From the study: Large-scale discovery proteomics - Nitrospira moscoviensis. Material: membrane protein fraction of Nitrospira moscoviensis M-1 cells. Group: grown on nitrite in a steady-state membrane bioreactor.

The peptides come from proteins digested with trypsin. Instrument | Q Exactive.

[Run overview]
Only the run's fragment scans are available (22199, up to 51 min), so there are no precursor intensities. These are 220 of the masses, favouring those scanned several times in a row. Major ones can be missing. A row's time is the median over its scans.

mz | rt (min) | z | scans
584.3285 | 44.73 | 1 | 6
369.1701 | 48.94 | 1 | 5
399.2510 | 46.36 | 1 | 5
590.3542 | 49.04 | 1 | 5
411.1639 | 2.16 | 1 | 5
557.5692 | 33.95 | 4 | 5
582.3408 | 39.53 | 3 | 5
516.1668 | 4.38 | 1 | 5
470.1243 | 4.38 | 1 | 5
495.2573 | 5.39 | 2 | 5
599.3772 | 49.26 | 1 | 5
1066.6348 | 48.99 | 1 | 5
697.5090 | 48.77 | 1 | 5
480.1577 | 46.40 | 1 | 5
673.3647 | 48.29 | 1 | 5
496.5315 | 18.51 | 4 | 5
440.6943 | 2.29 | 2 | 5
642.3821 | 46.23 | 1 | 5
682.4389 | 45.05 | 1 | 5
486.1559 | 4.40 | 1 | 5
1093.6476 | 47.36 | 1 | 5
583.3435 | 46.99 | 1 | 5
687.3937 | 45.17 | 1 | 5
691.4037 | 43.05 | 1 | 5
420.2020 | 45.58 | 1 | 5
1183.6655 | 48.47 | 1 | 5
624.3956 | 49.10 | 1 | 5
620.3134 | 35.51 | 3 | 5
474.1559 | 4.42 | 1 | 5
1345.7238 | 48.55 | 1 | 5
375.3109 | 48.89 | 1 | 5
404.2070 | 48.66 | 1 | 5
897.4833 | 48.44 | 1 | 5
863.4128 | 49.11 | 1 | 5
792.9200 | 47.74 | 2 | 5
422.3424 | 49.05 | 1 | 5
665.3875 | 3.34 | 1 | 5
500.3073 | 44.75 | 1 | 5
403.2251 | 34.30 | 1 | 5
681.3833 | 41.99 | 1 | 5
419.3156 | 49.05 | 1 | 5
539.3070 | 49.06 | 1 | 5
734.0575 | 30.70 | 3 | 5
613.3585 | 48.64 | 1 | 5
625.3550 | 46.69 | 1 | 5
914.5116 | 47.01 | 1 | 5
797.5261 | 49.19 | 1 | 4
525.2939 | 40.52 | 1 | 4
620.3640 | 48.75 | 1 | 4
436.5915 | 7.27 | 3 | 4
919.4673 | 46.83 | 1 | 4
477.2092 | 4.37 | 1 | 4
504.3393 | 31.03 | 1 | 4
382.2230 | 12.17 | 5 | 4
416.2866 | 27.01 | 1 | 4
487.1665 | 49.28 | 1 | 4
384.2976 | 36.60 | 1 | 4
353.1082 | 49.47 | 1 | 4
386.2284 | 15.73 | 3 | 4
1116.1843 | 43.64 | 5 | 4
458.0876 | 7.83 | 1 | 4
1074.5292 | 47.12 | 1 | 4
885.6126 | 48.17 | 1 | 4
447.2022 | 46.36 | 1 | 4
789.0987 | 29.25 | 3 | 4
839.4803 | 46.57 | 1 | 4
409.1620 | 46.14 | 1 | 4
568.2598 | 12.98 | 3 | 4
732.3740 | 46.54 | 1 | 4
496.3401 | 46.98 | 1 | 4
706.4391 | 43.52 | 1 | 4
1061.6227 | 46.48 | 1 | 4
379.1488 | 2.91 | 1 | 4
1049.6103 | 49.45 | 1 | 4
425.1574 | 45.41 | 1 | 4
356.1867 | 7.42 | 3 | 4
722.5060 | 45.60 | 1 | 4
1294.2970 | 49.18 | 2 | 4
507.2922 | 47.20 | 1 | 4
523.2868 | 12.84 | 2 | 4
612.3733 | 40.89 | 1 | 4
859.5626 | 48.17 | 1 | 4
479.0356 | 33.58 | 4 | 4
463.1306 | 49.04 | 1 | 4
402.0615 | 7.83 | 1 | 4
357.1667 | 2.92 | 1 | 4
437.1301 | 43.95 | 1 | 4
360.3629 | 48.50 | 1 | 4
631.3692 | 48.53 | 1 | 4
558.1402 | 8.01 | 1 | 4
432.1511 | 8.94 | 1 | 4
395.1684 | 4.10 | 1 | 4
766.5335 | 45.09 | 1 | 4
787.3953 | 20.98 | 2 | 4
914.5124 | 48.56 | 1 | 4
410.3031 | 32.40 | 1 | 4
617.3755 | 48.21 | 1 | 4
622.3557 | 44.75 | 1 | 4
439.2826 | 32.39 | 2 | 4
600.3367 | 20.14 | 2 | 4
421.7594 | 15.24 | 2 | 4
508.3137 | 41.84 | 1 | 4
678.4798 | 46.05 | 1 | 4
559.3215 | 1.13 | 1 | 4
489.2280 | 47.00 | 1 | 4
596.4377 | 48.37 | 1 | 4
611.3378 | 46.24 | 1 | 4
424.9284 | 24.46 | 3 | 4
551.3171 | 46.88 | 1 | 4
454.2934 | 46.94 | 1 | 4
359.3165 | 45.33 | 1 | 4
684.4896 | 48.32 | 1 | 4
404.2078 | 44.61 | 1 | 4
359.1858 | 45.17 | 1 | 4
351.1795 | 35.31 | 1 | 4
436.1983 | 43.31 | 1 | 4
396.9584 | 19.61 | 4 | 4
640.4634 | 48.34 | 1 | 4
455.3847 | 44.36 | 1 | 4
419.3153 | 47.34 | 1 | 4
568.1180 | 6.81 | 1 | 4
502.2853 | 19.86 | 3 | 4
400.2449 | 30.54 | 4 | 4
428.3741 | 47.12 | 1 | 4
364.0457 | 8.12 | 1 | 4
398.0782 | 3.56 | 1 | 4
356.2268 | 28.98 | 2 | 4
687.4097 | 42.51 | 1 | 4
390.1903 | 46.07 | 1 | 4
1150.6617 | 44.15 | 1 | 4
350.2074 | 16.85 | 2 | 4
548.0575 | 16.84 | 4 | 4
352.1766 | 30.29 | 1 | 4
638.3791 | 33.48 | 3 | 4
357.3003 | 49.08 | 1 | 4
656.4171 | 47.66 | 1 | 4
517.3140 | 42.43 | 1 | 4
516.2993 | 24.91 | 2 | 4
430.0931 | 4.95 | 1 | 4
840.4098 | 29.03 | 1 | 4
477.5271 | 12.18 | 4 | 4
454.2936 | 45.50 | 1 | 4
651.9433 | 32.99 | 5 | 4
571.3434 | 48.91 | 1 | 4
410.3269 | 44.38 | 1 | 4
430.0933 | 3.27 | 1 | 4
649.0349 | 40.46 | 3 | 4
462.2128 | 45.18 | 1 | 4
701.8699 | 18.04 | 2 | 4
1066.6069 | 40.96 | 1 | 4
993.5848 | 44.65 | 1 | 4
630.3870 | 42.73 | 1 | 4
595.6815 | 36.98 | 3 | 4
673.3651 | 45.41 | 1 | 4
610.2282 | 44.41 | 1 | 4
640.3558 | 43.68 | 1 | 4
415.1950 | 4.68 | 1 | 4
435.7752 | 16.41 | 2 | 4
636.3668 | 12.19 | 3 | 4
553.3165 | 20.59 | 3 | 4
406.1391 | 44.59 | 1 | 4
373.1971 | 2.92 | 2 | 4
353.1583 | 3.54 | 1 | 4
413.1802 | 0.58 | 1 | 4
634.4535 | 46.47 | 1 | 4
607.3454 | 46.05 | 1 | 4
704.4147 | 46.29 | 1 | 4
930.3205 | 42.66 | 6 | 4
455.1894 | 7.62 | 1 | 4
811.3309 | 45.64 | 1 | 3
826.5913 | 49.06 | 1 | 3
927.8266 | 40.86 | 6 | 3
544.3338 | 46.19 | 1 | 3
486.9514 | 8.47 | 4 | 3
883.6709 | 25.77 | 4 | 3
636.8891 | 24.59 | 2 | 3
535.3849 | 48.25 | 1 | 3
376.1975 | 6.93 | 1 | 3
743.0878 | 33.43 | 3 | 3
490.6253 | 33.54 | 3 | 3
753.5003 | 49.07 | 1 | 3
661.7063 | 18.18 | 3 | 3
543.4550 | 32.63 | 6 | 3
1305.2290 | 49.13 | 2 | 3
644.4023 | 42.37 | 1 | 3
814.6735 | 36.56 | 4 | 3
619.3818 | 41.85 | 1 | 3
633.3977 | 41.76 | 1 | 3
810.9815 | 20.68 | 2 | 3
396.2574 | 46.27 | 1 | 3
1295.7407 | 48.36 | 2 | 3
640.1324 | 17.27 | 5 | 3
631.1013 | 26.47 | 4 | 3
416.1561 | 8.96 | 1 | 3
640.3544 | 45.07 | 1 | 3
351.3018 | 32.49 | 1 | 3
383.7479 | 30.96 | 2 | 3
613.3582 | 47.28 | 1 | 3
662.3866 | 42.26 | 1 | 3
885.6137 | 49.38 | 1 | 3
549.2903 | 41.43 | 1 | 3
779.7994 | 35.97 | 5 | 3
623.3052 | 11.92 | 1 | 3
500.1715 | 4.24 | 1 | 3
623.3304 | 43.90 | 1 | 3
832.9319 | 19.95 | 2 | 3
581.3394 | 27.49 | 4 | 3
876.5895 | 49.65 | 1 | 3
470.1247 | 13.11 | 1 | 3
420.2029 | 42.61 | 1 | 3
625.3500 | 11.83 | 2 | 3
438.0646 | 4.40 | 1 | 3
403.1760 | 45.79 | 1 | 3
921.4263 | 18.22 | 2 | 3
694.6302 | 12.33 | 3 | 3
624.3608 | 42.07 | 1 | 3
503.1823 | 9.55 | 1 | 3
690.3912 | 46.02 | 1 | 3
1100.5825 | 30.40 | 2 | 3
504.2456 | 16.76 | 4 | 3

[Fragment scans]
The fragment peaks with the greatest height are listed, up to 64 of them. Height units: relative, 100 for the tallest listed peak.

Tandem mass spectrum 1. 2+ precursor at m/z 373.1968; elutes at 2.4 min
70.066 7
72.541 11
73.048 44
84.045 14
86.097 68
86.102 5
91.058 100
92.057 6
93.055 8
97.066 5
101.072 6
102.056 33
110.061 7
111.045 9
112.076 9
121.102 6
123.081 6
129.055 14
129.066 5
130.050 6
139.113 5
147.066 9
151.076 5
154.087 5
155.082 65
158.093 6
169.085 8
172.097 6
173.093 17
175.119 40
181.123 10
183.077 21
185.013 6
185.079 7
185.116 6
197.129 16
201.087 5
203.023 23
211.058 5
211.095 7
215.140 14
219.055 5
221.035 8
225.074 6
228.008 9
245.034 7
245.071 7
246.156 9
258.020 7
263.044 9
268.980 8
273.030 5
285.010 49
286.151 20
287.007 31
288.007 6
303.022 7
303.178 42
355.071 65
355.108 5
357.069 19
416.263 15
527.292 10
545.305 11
Labelled peaks:
  175.119 y1
  303.178 y3
  545.305 y5
  201.087 b2
  158.093 y1-NH3
  286.151 y3-NH3
  527.292 y5-H2O
  183.077 b2-H2O
  102.056 a1
  173.093 a2
  84.045 E-H2O immonium
  86.097 L/I immonium
Best hit: EALEAGR
ID confidence: 0.30
From: YtxH domain-containing protein (NITMOv2_3430, A0A0K2GGS7), if the peptide is right

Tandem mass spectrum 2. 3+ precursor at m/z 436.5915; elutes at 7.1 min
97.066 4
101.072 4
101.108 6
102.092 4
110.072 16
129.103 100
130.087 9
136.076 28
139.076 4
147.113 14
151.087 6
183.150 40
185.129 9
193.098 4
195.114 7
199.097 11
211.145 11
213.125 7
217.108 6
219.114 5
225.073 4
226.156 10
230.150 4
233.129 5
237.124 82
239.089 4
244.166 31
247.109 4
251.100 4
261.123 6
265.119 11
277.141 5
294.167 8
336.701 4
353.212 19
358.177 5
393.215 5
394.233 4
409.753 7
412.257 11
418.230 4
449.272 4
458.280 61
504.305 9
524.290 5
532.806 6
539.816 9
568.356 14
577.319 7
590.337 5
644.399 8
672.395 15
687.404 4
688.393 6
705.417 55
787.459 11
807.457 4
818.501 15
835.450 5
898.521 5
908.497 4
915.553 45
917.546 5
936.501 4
Labelled peaks:
  147.113 y1
  244.166 y2
  412.257 y4
  568.356 y5
  705.417 y6
  353.212 y6++
  818.501 y7
  409.753 y7++
  915.553 y8
  458.280 y8++
  539.816 y9++
  590.337 y10++
  230.150 b2
  393.215 b3
  532.806 b9++
  129.103 y1-H2O
  130.087 y1-NH3
  226.156 y2-H2O
  688.393 y6-NH3
  898.521 y8-NH3
  213.125 b2-NH3
  237.124 b4-NH3++
  524.290 b9-NH3++
  101.108 a1
  183.150 int. PI-CO
  211.145 int. PI
  233.129 int. YP-CO
  247.109 int. TY-H2O
  261.123 int. YP
  265.119 int. TY
  294.167 int. HR
  504.305 int. PIHR
  672.395 int. PIHRPA
  110.072 H immonium
  136.076 Y immonium
Best hit: KTYPIHRPAPK
ID confidence: 0.99
From: ATP synthase subunit beta (atpD, A0A0K2G7Z8)

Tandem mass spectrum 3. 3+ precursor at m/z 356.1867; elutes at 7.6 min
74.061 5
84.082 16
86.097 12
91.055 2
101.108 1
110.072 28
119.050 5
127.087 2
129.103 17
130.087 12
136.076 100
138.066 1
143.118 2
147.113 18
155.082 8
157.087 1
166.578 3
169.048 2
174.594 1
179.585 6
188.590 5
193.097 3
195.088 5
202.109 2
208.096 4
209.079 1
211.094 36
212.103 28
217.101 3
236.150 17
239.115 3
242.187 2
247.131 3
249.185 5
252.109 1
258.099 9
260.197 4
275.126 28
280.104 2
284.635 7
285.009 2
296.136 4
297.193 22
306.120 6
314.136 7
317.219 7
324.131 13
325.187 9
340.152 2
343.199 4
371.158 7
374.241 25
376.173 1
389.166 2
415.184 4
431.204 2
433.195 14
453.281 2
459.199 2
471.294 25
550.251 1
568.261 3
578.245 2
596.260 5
Labelled peaks:
  147.113 y1
  74.061 y1++
  260.197 y2
  317.219 y3
  374.241 y4
  471.294 y5
  236.150 y5++
  275.126 b2
  138.066 b2++
  376.173 b3
  188.590 b3++
  433.195 b4
  217.101 b4++
  596.260 b5
  129.103 y1-H2O
  130.087 y1-NH3
  242.187 y2-H2O
  179.585 b3-H2O++
  415.184 b4-H2O
  208.096 b4-H2O++
  578.245 b5-H2O
  247.131 a2
  568.261 a5
  127.087 int. PG-CO
  155.082 int. PG
  212.103 int. PGG
  239.115 int. HT
  296.136 int. HTG
  325.187 int. PGGL
  459.199 int. HTGY
  84.082 K-NH3 immonium
  86.097 L/I immonium
  101.108 K immonium
  110.072 H immonium
  136.076 Y immonium
Best hit: HHTGYPGGLK
ID confidence: 0.99
From: Large ribosomal subunit protein uL13 (rplM, A0A0K2GC42)

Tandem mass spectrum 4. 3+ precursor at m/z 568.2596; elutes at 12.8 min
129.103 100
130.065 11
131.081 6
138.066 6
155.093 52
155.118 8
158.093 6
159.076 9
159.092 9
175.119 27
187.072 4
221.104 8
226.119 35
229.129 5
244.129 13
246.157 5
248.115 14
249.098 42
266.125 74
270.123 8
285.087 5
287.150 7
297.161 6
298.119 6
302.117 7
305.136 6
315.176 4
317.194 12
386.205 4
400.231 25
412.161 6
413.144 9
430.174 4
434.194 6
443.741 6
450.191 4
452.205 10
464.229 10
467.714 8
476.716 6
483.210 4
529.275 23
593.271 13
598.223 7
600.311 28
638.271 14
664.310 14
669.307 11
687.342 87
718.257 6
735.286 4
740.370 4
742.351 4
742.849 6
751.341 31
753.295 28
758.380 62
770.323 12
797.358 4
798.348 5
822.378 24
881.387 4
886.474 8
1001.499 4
Labelled peaks:
  175.119 y1
  246.157 y2
  317.194 y3
  464.229 y4
  593.271 y5
  664.310 y6
  751.341 y7
  822.378 y8
  266.125 b2
  452.205 b3
  638.271 b5
  753.295 b6
  881.387 b7
  476.716 b8++
  158.093 y1-NH3
  229.129 y2-NH3
  400.231 y4-CH4SO
  529.275 y5-CH4SO
  600.311 y6-CH4SO
  687.342 y7-CH4SO
  758.380 y8-CH4SO
  886.474 y9-CH4SO
  1001.499 y10-CH4SO
  248.115 b2-H2O
  249.098 b2-NH3
  434.194 b3-H2O
  735.286 b6-H2O
  467.714 b8-H2O++
  386.205 int. ADKA
  430.174 int. QWD
  159.092 W immonium
Best hit: HQWDADKASAEM(ox)AAR
ID confidence: 0.99
From: Putative Outer membrane protein, OmpA/MotB family (NITMOv2_0198, A0A0K2G6R5)

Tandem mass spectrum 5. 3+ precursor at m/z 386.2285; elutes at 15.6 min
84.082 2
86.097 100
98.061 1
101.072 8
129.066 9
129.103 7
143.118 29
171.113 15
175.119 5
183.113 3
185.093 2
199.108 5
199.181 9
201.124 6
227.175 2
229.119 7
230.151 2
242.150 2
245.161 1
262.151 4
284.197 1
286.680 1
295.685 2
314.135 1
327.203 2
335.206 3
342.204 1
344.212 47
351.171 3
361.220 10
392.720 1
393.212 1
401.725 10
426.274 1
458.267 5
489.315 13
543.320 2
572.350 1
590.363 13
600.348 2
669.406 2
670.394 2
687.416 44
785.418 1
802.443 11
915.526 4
Labelled peaks:
  175.119 y1
  262.151 y2
  361.220 y3
  489.315 y4
  245.161 y4++
  590.363 y5
  295.685 y5++
  687.416 y6
  344.212 y6++
  802.443 y7
  401.725 y7++
  915.526 y8
  458.267 y8++
  543.320 y10++
  129.066 b2
  242.150 b3
  572.350 y5-H2O
  286.680 y5-H2O++
  669.406 y6-H2O
  670.394 y6-NH3
  335.206 y6-H2O++
  785.418 y7-NH3
  392.720 y7-H2O++
  393.212 y7-NH3++
  101.072 a2
  143.118 int. GI-CO
  171.113 int. GI
  199.108 int. PT
  199.181 int. II-CO
  201.124 int. ID-CO
  227.175 int. II
  229.119 int. ID
  230.151 int. TK
  284.197 int. GII
  314.135 int. DPT
  327.203 int. PTK
  342.204 int. IID
  426.274 int. PTKV
  84.082 K-NH3 immonium
  86.097 L/I immonium
Best hit: AGIIDPTKVSR
ID confidence: 0.99
From: Chaperonin GroEL (groEL, A0A0K2G9S5)

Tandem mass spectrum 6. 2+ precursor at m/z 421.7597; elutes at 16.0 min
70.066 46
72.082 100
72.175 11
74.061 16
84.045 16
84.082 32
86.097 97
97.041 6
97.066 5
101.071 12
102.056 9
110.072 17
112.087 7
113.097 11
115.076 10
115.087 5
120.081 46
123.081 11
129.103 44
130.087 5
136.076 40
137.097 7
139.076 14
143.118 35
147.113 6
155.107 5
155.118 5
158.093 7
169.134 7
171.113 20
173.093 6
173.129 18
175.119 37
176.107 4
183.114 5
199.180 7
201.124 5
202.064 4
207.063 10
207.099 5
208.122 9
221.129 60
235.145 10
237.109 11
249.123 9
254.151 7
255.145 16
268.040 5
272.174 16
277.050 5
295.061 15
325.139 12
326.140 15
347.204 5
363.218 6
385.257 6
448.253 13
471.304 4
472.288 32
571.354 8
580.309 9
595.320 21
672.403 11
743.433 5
Labelled peaks:
  175.119 y1
  272.174 y2
  385.257 y3
  472.288 y4
  672.403 y6
  743.433 y7
  171.113 b2
  571.354 b6
  158.093 y1-NH3
  255.145 y2-NH3
  363.218 y7-H2O++
  254.151 b3-H2O
  143.118 a2
  173.093 int. AT
  173.129 int. TV-CO
  183.114 int. TV-H2O
  201.124 int. TV
  70.066 P immonium
  72.082 V immonium
  74.061 T immonium
  86.097 L/I immonium
  112.087 R-NH3 immonium
Best hit: VATVSLPR
ID confidence: 0.99
From: Trypsin (P00761, Sus scrofa), a common contaminant

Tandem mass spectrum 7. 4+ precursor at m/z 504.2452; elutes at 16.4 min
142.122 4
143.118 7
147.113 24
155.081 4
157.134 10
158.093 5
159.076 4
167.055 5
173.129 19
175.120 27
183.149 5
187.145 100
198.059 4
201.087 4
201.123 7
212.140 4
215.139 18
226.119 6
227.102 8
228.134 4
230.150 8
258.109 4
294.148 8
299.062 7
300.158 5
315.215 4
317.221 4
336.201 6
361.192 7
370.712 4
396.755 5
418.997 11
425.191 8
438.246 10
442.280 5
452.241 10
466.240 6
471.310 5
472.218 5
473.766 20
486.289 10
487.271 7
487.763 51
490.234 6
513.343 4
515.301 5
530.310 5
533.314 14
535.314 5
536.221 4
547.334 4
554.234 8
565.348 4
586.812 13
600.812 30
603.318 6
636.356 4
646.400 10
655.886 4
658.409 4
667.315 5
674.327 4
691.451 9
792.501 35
Labelled peaks:
  147.113 y1
  294.148 y2
  425.191 y3
  554.234 y4
  667.315 y5
  370.712 b6++
  452.241 b7++
  487.763 b8++
  600.812 b10++
  674.327 b11++
  230.150 y2-CH4SO
  361.192 y3-CH4SO
  490.234 y4-CH4SO
  536.221 y4-H2O
  603.318 y5-CH4SO
Best hit: RLREQGYAPEM(ox)IEMM(ox)K
ID confidence: 0.90
Close rivals: RLREQGYAPEM(ox)IEM(ox)MK 0.05
Positional isomers that this scan does not fully resolve.
From: Putative Nitrite oxidoreductase, alpha subunit (NITMOv2_4538, A0A0K2GJY5)

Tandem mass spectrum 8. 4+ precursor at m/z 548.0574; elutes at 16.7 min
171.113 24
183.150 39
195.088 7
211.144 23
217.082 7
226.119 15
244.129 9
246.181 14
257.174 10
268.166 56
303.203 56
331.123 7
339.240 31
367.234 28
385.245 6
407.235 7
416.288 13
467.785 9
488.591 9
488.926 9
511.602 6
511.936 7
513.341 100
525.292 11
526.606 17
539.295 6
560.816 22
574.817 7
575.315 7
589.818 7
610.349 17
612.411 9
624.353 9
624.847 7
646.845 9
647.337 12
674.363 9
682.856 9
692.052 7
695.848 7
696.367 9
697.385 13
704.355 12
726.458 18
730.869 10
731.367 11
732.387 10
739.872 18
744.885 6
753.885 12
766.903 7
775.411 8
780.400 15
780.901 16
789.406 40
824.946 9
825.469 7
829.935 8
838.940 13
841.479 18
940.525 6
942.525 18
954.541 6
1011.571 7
Labelled peaks:
  246.181 y2
  303.203 y3
  416.288 y4
  513.341 y5
  257.174 y5++
  612.411 y6
  726.458 y7
  841.479 y8
  942.525 y9
  697.385 y19+++
  171.113 b2
  624.353 b11++
  732.387 b13++
  488.591 b13+++
  789.406 b14++
  526.606 b14+++
  838.940 b15++
  780.400 b14-H2O++
  829.935 b15-H2O++
  183.150 int. PI-CO
  195.088 int. GH
  211.144 int. PI
  217.082 int. TD
  244.129 int. DK
  268.166 int. PIG
  331.123 int. TDN
  367.234 int. VPIG
  488.926 b13+++ isotope
  780.901 b14-H2O++ isotope
Best hit: VADKQIRIEGHTDNVPIGVK
ID confidence: 0.99
From: OmpA-like domain-containing protein (NITMOv2_2507, A0A0K2GD97)

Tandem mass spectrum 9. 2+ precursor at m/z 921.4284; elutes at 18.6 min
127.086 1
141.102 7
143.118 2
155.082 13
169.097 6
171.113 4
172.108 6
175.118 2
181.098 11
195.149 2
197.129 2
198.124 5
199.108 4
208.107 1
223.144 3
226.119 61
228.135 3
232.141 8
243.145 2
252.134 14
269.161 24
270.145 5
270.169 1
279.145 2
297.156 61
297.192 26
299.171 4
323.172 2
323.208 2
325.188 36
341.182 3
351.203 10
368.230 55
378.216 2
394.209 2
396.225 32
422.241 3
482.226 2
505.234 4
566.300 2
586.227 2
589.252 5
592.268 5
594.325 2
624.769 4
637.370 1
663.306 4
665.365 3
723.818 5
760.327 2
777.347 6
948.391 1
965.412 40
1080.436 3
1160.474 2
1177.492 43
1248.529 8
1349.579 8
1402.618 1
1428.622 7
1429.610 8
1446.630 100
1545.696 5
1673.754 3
Labelled peaks:
  175.118 y1
  232.141 y2
  505.234 y5
  592.268 y6
  663.306 y7
  777.347 y8
  965.412 y10
  1080.436 y11
  1177.492 y12
  589.252 y12++
  1248.529 y13
  624.769 y13++
  1349.579 y14
  1446.630 y15
  723.818 y15++
  1545.696 y16
  1673.754 y18
  169.097 b2
  226.119 b3
  297.156 b4
  396.225 b5
  594.325 b7
  665.365 b8
  760.327 y8-NH3
  948.391 y10-NH3
  1160.474 y12-NH3
  1428.622 y15-H2O
  1429.610 y15-NH3
  208.107 b3-H2O
  279.145 b4-H2O
  378.216 b5-H2O
  141.102 a2
  198.124 a3
  269.161 a4
  368.230 a5
  637.370 a8
  127.086 int. PG-CO
  143.118 int. AV-CO
  155.082 int. PG
  171.113 int. AV
  181.098 int. PT-H2O
  197.129 int. VP
  199.108 int. PT
  228.135 int. GAV
  252.134 int. PTA-H2O
  270.145 int. PTA
  325.188 int. PGAV
  422.241 int. PGAVP
  482.226 int. PTAPD
  586.227 int. PDGMNA
Best hit: APGAVPTAPDGMNASGSEGR
ID confidence: 0.99
From: Peptidoglycan-associated protein (pal, A0A0K2GHI3)

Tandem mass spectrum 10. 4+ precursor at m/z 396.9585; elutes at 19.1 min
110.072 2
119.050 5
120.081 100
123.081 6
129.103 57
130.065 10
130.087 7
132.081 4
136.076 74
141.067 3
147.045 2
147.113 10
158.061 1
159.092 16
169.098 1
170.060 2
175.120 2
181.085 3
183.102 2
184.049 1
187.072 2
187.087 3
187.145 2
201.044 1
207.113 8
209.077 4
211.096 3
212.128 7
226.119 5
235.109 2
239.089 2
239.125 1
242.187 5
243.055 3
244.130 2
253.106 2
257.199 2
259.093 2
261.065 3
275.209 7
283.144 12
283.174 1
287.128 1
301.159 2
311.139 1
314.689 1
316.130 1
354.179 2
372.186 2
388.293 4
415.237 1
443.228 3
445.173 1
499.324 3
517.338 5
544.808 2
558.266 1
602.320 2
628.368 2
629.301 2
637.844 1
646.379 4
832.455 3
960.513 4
Labelled peaks:
  147.113 y1
  275.209 y2
  388.293 y3
  517.338 y4
  646.379 y5
  832.455 y6
  960.513 y8
  544.808 y9++
  602.320 y10++
  637.844 y11++
  311.139 b2
  129.103 y1-H2O
  130.087 y1-NH3
  257.199 y2-H2O
  499.324 y4-H2O
  628.368 y5-H2O
  314.689 y5-H2O++
  283.144 a2
  354.179 a3
  187.072 int. AD
  207.113 int. YA-CO
  235.109 int. YA
  242.187 int. LK
  244.130 int. DK
  259.093 int. EE
  316.130 int. WE
  372.186 int. ADKG
  445.173 int. WEE
  120.081 F immonium
  136.076 Y immonium
  159.092 W immonium
Best hit: FYADKGAWEELKK
ID confidence: 0.99
From: Uncharacterized protein (NITMOv2_4475, A0A0K2GIZ3)

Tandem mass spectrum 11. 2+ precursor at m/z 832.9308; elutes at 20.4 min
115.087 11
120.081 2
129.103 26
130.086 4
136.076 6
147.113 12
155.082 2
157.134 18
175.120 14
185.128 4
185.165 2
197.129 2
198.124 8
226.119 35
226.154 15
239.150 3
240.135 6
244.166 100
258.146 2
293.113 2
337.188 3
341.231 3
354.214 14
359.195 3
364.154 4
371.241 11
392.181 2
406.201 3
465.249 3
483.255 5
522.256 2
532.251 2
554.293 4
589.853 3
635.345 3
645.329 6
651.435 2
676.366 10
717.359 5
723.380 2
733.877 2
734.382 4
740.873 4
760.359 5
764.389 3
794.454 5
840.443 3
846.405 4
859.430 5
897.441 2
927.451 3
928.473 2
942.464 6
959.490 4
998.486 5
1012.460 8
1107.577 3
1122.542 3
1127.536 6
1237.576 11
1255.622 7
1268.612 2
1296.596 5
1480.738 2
Labelled peaks:
  147.113 y1
  244.166 y2
  359.195 y3
  522.256 y4
  635.345 y5
  764.389 y6
  927.451 y7
  998.486 y8
  1127.536 y9
  1255.622 y10
  1480.738 y12
  740.873 y12++
  185.128 b2
  129.103 y1-H2O
  130.086 y1-NH3
  226.154 y2-H2O
  645.329 b11-NH3++
  157.134 a2
  198.124 int. PQ-CO
  226.119 int. PQ
  240.135 int. KE-H2O
  258.146 int. KE
  293.113 int. YE
  354.214 int. PQK
  364.154 int. EAY
  392.181 int. LYD
  406.201 int. YEL
  483.255 int. PQKE
  554.293 int. PQKEA
  717.359 int. PQKEAY
  136.076 Y immonium
Best hit: AIPQKEAYELYDPK
ID confidence: 0.99
From: Alginate export domain-containing protein (NITMOv2_4425, A0A0K2GIM6)

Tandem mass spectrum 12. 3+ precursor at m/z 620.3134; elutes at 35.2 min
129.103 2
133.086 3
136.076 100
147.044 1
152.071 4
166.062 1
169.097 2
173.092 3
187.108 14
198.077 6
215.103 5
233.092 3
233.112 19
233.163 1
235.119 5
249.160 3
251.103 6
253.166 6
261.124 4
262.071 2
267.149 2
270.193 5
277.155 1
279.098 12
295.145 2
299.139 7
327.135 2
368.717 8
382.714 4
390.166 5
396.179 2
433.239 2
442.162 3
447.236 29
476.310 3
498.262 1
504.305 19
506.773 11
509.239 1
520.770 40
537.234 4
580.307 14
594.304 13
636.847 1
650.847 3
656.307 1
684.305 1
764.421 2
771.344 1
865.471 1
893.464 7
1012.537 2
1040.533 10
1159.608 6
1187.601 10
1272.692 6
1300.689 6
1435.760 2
Labelled peaks:
  233.112 y2
  396.179 y3
  270.193 b2
  504.305 b4
  764.421 b6
  382.714 b6++
  893.464 b7
  447.236 b7++
  1040.533 b8
  520.770 b8++
  1187.601 b9
  594.304 b9++
  1300.689 b10
  650.847 b10++
  215.103 y2-H2O
  253.166 b2-NH3
  476.310 a4
  865.471 a7
  1012.537 a8
  1159.608 a9
  1272.692 a10
  235.119 int. PH
  249.160 int. LY-CO
  251.103 int. YD-CO
  261.124 int. PY
  267.149 int. FF-CO
  277.155 int. LY
  279.098 int. YD
  295.145 int. FF
  299.139 int. YY-CO
  327.135 int. YY
  390.166 int. PYE
  442.162 int. YYD
  537.234 int. PYEF
  684.305 int. PYEFF
  771.344 int. PHPYEF
  136.076 Y immonium
Best hit: LRPHPYEFFLYYDV
ID confidence: 0.99
From: Glutamine synthetase (glnA, A0A0K2G9R8)

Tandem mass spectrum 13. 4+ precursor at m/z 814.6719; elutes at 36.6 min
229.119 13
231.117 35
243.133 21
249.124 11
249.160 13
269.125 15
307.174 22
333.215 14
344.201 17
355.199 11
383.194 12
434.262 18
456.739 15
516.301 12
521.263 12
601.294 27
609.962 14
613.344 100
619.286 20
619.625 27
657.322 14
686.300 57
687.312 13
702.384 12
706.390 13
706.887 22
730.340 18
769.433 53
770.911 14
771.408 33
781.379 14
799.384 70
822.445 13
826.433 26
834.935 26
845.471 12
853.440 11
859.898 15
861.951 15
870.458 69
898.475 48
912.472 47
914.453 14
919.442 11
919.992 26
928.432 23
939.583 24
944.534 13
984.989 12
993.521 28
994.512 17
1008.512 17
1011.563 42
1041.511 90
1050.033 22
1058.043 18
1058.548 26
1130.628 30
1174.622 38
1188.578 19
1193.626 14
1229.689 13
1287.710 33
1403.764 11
Labelled peaks:
  613.344 y5
  307.174 y5++
  769.433 y7
  898.475 y8
  1011.563 y9
  1174.622 y10
  1287.710 y11
  601.294 b5
  730.340 b6
  859.898 b15++
  928.432 b16++
  619.286 b16+++
  1041.511 b18++
  845.471 y15-H2O++
  269.125 b2-NH3
  383.194 int. EGVP
  619.625 b16+++ isotope
Best hit: ERSIDEM(ox)KDADELIGHILYLEGVPNVQR
ID confidence: 0.90
From: Bacterioferritin (bfrB, A0A0K2G8K8)

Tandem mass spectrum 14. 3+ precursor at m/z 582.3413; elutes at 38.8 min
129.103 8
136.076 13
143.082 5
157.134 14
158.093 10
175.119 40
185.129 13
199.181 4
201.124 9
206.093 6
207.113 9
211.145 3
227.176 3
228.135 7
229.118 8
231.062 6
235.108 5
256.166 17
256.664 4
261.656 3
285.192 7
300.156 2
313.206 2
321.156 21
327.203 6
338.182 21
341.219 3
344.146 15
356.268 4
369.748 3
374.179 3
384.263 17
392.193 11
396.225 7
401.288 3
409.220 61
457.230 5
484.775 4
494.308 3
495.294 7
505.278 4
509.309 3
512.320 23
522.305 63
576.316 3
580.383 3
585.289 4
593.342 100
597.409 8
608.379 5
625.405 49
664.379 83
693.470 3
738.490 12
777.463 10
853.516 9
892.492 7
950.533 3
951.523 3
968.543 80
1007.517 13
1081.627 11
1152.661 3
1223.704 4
Labelled peaks:
  175.119 y1
  338.182 y2
  409.220 y3
  522.305 y4
  261.656 y4++
  593.342 y5
  664.379 y6
  777.463 y7
  892.492 y8
  1007.517 y9
  285.192 b3
  384.263 b4
  512.320 b5
  256.664 b5++
  625.405 b6
  313.206 b6++
  738.490 b7
  369.748 b7++
  853.516 b8
  968.543 b9
  484.775 b9++
  1081.627 b10
  1152.661 b11
  1223.704 b12
  158.093 y1-NH3
  321.156 y2-NH3
  392.193 y3-NH3
  505.278 y4-NH3
  576.316 y5-NH3
  494.308 b5-H2O
  495.294 b5-NH3
  608.379 b6-NH3
  950.533 b9-H2O
  951.523 b9-NH3
  356.268 a4
  597.409 a6
  143.082 int. AA
  157.134 int. LA-CO
  185.129 int. LA
  199.181 int. IL-CO
  201.124 int. LD-CO
  207.113 int. AY-CO
  227.176 int. IL
  228.135 int. VQ
  229.118 int. LD
  231.062 int. DD
  235.108 int. AY
  256.166 int. GVV
  300.156 int. DLA
  327.203 int. VVQ
  341.219 int. VQI
  344.146 int. LDD
  457.230 int. ILDD
  136.076 Y immonium
Best hit: KGVVQILDDLAALAYR
ID confidence: 0.99
From: Viral histone-like protein (hupB, A0A0K2GIF8)

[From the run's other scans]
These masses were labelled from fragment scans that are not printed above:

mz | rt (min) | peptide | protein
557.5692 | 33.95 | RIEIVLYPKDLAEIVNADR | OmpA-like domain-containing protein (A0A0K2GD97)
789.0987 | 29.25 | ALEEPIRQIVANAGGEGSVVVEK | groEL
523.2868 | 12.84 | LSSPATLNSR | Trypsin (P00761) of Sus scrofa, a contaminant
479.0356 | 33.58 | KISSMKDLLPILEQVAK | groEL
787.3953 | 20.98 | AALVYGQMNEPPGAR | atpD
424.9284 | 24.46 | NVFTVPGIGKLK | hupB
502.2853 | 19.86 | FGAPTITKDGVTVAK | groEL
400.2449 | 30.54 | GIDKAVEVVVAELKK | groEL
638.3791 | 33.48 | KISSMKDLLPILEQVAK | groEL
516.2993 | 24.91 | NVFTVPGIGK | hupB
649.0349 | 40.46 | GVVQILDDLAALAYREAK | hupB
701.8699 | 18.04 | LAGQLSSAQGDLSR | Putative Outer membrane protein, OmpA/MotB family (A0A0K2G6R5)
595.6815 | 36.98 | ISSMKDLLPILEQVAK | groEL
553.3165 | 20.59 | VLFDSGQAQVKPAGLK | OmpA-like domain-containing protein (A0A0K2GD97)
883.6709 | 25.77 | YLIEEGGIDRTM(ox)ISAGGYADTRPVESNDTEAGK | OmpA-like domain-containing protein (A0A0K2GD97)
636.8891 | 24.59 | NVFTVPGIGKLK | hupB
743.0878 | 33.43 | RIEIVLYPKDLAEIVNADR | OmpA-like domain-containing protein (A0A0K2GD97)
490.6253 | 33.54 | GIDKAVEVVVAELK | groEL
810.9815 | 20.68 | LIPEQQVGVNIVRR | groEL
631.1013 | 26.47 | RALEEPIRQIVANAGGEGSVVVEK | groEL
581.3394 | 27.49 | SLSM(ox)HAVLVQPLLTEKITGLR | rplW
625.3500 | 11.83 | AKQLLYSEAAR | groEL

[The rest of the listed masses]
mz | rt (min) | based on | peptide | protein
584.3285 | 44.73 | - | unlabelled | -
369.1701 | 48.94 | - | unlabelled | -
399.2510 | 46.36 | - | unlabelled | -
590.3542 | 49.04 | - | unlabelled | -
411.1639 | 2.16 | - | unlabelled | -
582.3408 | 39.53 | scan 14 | KGVVQILDDLAALAYR | hupB
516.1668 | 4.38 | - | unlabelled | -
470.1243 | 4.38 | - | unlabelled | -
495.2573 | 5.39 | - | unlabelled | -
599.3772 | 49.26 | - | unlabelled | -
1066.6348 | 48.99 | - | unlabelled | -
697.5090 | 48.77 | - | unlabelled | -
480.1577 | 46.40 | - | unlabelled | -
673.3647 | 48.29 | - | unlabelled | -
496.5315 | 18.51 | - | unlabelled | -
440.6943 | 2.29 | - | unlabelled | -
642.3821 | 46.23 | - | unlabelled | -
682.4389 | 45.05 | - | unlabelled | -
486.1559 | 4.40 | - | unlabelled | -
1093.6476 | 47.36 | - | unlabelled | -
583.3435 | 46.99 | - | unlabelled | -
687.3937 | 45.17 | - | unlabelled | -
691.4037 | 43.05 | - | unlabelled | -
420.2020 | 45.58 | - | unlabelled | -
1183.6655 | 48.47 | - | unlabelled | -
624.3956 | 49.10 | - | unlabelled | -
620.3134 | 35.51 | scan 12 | LRPHPYEFFLYYDV | glnA
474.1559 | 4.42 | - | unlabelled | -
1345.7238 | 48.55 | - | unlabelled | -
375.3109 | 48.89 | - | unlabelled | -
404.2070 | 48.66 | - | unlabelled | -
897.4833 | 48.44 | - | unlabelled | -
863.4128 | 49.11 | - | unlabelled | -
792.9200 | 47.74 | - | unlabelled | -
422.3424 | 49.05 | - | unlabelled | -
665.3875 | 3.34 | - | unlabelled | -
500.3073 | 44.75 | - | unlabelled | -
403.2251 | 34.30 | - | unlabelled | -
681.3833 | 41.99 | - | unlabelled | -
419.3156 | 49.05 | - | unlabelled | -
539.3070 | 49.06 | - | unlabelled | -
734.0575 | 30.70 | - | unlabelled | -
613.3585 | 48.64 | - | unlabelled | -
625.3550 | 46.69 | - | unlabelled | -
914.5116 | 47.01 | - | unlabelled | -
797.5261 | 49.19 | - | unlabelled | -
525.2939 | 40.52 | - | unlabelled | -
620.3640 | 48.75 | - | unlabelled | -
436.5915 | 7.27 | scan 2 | KTYPIHRPAPK | atpD
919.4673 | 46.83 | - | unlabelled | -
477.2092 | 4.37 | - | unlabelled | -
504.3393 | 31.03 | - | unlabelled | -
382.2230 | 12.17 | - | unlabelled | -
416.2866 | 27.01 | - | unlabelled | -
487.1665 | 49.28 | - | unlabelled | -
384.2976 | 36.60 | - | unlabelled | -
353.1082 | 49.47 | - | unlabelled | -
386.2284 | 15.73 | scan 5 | AGIIDPTKVSR | groEL
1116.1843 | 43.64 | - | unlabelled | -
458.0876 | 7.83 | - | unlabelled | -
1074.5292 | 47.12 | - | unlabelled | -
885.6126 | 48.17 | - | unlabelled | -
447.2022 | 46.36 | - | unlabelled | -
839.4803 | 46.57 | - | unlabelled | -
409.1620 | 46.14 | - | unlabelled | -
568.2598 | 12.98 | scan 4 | HQWDADKASAEM(ox)AAR | Putative Outer membrane protein, OmpA/MotB family (A0A0K2G6R5)
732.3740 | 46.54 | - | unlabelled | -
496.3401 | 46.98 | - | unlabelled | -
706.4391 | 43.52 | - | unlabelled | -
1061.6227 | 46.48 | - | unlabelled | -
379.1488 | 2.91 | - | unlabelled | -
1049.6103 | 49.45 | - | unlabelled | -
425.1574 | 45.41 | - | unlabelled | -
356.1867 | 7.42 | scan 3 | HHTGYPGGLK | rplM
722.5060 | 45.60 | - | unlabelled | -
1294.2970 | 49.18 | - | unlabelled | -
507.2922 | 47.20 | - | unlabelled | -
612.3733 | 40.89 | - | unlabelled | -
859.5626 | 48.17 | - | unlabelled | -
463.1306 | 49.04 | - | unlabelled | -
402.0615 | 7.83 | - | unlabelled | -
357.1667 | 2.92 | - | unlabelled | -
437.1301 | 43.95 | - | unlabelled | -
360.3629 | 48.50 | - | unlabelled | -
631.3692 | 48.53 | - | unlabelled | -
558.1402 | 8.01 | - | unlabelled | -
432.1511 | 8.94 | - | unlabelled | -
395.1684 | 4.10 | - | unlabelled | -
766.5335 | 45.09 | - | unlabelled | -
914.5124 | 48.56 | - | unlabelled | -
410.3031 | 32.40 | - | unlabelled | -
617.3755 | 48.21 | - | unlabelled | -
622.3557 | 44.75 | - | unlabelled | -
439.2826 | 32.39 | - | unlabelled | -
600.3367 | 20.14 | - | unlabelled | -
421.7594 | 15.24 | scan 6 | VATVSLPR | Trypsin (P00761) of Sus scrofa, a contaminant
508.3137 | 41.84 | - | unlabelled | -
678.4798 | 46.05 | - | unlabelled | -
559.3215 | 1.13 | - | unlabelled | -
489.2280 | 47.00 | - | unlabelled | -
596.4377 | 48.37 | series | likely a PEG-type polymer or detergent, one of a series 44.026 Da apart in neutral mass | -
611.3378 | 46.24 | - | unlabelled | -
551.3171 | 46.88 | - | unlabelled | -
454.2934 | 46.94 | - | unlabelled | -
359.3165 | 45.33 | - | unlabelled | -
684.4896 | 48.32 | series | likely a PEG-type polymer or detergent, one of a series 44.026 Da apart in neutral mass | -
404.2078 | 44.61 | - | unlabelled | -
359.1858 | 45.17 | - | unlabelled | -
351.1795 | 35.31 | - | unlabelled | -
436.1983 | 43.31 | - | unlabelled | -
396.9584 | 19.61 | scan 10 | FYADKGAWEELKK | Uncharacterized protein (A0A0K2GIZ3)
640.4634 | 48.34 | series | likely a PEG-type polymer or detergent, one of a series 44.026 Da apart in neutral mass | -
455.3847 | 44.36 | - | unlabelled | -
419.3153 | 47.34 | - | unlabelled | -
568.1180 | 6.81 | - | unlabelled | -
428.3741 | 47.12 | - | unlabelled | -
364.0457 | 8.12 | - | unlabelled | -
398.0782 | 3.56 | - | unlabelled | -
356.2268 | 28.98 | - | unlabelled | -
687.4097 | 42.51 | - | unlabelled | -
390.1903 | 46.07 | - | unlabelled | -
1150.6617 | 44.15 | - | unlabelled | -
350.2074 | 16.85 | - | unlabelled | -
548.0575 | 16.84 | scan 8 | VADKQIRIEGHTDNVPIGVK | OmpA-like domain-containing protein (A0A0K2GD97)
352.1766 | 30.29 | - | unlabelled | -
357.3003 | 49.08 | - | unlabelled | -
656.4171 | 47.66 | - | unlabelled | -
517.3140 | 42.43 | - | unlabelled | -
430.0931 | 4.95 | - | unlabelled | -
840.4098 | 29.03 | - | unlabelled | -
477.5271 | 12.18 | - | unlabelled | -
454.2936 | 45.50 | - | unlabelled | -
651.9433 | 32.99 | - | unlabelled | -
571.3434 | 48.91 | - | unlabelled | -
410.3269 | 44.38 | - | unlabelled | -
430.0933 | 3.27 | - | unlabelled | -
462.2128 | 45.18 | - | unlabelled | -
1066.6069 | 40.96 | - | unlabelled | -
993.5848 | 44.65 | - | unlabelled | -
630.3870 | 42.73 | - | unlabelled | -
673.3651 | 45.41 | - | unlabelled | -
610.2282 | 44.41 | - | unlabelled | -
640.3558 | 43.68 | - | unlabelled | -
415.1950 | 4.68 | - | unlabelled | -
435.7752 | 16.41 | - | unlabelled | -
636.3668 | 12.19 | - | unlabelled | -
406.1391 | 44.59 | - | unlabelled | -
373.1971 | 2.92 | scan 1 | EALEAGR (only a guess) | YtxH domain-containing protein (A0A0K2GGS7), if the peptide is right
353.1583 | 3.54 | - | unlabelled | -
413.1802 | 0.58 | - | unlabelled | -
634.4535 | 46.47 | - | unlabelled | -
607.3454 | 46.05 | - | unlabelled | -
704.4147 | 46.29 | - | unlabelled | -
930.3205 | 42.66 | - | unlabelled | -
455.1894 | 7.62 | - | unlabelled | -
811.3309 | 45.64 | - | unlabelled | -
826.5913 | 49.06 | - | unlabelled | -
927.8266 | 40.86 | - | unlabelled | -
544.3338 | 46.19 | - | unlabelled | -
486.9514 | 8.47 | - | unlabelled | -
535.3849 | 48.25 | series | likely a PEG-type polymer or detergent, one of a series 44.026 Da apart in neutral mass | -
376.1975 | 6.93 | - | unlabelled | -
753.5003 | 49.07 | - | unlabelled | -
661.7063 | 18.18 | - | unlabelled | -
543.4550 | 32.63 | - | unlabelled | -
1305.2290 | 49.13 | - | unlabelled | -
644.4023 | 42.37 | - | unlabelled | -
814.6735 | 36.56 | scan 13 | ERSIDEM(ox)KDADELIGHILYLEGVPNVQR | bfrB
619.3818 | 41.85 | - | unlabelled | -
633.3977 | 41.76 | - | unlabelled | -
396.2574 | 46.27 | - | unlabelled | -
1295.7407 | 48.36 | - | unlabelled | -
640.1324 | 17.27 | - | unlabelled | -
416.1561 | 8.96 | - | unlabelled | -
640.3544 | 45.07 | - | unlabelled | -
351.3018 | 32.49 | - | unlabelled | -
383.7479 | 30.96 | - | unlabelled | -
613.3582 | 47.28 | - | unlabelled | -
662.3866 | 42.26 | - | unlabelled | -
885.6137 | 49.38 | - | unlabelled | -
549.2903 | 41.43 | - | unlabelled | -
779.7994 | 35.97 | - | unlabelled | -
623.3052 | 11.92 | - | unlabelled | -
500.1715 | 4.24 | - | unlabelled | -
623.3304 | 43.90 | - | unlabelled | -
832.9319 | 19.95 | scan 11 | AIPQKEAYELYDPK | Alginate export domain-containing protein (A0A0K2GIM6)
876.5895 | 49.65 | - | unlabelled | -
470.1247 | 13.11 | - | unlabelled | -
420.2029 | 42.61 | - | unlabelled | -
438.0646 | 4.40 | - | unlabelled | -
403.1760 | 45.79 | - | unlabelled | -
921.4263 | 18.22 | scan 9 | APGAVPTAPDGMNASGSEGR | pal
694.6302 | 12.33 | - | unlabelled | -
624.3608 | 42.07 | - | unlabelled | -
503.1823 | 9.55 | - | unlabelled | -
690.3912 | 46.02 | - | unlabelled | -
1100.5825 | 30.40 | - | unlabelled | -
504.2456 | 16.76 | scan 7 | RLREQGYAPEM(ox)IEMM(ox)K (site uncertain) | Putative Nitrite oxidoreductase, alpha subunit (A0A0K2GJY5)

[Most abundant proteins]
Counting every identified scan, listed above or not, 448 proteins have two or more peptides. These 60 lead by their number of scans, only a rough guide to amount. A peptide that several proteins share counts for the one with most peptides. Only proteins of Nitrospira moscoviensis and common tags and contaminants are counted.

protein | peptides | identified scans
Chaperonin GroEL (groEL, A0A0K2G9S5) | 94 | 345
OmpA-like domain-containing protein (NITMOv2_2507, A0A0K2GD97) | 103 | 329
Putative Nitrite oxidoreductase, alpha subunit (NITMOv2_4538, A0A0K2GJY5) | 91 | 189
Putative Outer membrane protein, OmpA/MotB family (NITMOv2_0198, A0A0K2G6R5) | 52 | 160
Putative Vitamin B12 transporter BtuB (NITMOv2_1830, A0A0K2GBC1) | 63 | 135
ATP synthase subunit beta (atpD, A0A0K2G7Z8) | 48 | 132
Putative Nitrite oxidoreductase, cytochrome c containing membrane subunit (NITMOv2_3640, A0A0K2GHE3) | 41 | 90
Viral histone-like protein (hupB, A0A0K2GIF8) | 21 | 89
Glutamine synthetase (glnA, A0A0K2G9R8) | 33 | 88
Peptidoglycan-associated protein (pal, A0A0K2GHI3) | 33 | 88
Large ribosomal subunit protein uL13 (rplM, A0A0K2GC42) | 29 | 88
Putative Nitrite oxidoreductase, beta subunit (NITMOv2_4533, A0A0K2GJX9) | 35 | 75
Plastocyanin-like domain-containing protein (NITMOv2_3660, A0A0K2GHG0) | 46 | 65
ATP synthase subunit alpha (atpA, A0A0K2G725) | 33 | 63
DNA-directed RNA polymerase subunit beta (rpoB, A0A0K2GAJ6) | 50 | 61
Alginate export domain-containing protein (NITMOv2_4425, A0A0K2GIM6) | 27 | 59
Isocitrate dehydrogenase [NADP] (idh, A0A0K2G8E9) | 37 | 58
Transporter (NITMOv2_1616, A0A0K2GAS0) | 26 | 50
Multifunctional fusion protein (rplJL, A0A0K2G9H7) | 29 | 49
Large ribosomal subunit protein uL5 (rplE, A0A0K2G9J7) | 21 | 48
DNA-directed RNA polymerase subunit beta' (rpoC, A0A0K2G9J9) | 35 | 47
Large ribosomal subunit protein uL3 (rplC, A0A0K2G9U3) | 27 | 47
Large ribosomal subunit protein uL6 (rplF, A0A0K2G9V7) | 26 | 44
Putative dihem cytochrome c (NITMOv2_3642, A0A0K2GGR8) | 20 | 43
Large ribosomal subunit protein uL1 (rplA, A0A0K2G9K8) | 24 | 42
ATP citrate lyase, alpha subunit (aclA, A0A0K2G940) | 29 | 41
LysM domain-containing protein (NITMOv2_2298, A0A0K2GCW8) | 19 | 40
Large ribosomal subunit protein uL23 (rplW, A0A0K2G9I7) | 23 | 38
Large ribosomal subunit protein uL4 (rplD, A0A0K2G9L7) | 22 | 38
Large ribosomal subunit protein bL9 (rplI, A0A0K2G6G8) | 14 | 38
Putative NHL repeat protein (NITMOv2_1342, A0A0K2G9Z7) | 26 | 37
Large ribosomal subunit protein bL25 (rplY, A0A0K2G7Z5) | 17 | 35
Uncharacterized protein (NITMOv2_4475, A0A0K2GIZ3) | 13 | 35
Multidrug efflux system protein (NITMOv2_0025, A0A0K2G6J6) | 26 | 34
OmpA-like domain-containing protein (NITMOv2_0169, A0A0K2G6X2) | 25 | 34
DNA-directed RNA polymerase subunit alpha (rpoA, A0A0K2G9L2) | 23 | 34
Small ribosomal subunit protein uS8 (rpsH, A0A0K2G9M0) | 14 | 34
Glutamate-1-semialdehyde 2,1-aminomutase (hemL, A0A0K2GJ57) | 23 | 31
HU, DNA-binding transcriptional regulator, beta subunit (hupB, A0A0K2G735) | 16 | 30
Large ribosomal subunit protein bL17 (rplQ, A0A0K2GAN0) | 20 | 29
Trypsin (P00761, Sus scrofa), a common contaminant | 5 | 28
ATP synthase subunit b (atpF, A0A0K2GI75) | 12 | 27
Large ribosomal subunit protein uL15 (rplO, A0A0K2G9M5) | 9 | 27
Pyruvate, phosphate dikinase (ppdK, A0A0K2GF53) | 17 | 26
Large ribosomal subunit protein bL19 (rplS, A0A0K2GG95) | 17 | 26
Small ribosomal subunit protein uS2 (rpsB, A0A0K2GB56) | 16 | 26
Elongation factor Tu (tufB, A0A0K2G9S8) | 18 | 25
ATP synthase subunit delta (atpH, A0A0K2G789) | 15 | 25
Putative Nitrite oxidoreductase, membrane subunit (NITMOv2_3624, A0A0K2GGE5) | 12 | 25
DUF2934 domain-containing protein (NITMOv2_3827, A0A0K2GGZ9) | 10 | 24
Uncharacterized protein (NITMOv2_0954, A0A0K2G8V4) | 16 | 23
RND efflux system, membrane fusion protein (NITMOv2_0024, A0A0K2G6A9) | 15 | 22
Tetracenomycin polyketide synthesis 8-O-methyl transferase TcmO (tcmO, A0A0K2GC41) | 11 | 22
Uncharacterized protein (NITMOv2_4476, A0A0K2GIT2) | 9 | 22
Large ribosomal subunit protein uL22 (rplV, A0A0K2G9U8) | 8 | 22
Putative TonB-dependent receptor (NITMOv2_0554, A0A0K2G7T3) | 17 | 21
Chaperone protein DnaK (dnaK, A0A0K2GDF1) | 16 | 21
Small ribosomal subunit protein uS15 (rpsO, A0A0K2GIR7) | 15 | 21
DUF4398 domain-containing protein (NITMOv2_0279, A0A0K2G6Y9) | 13 | 21
Large ribosomal subunit protein bL27 (rpmA, A0A0K2G8Y6) | 13 | 21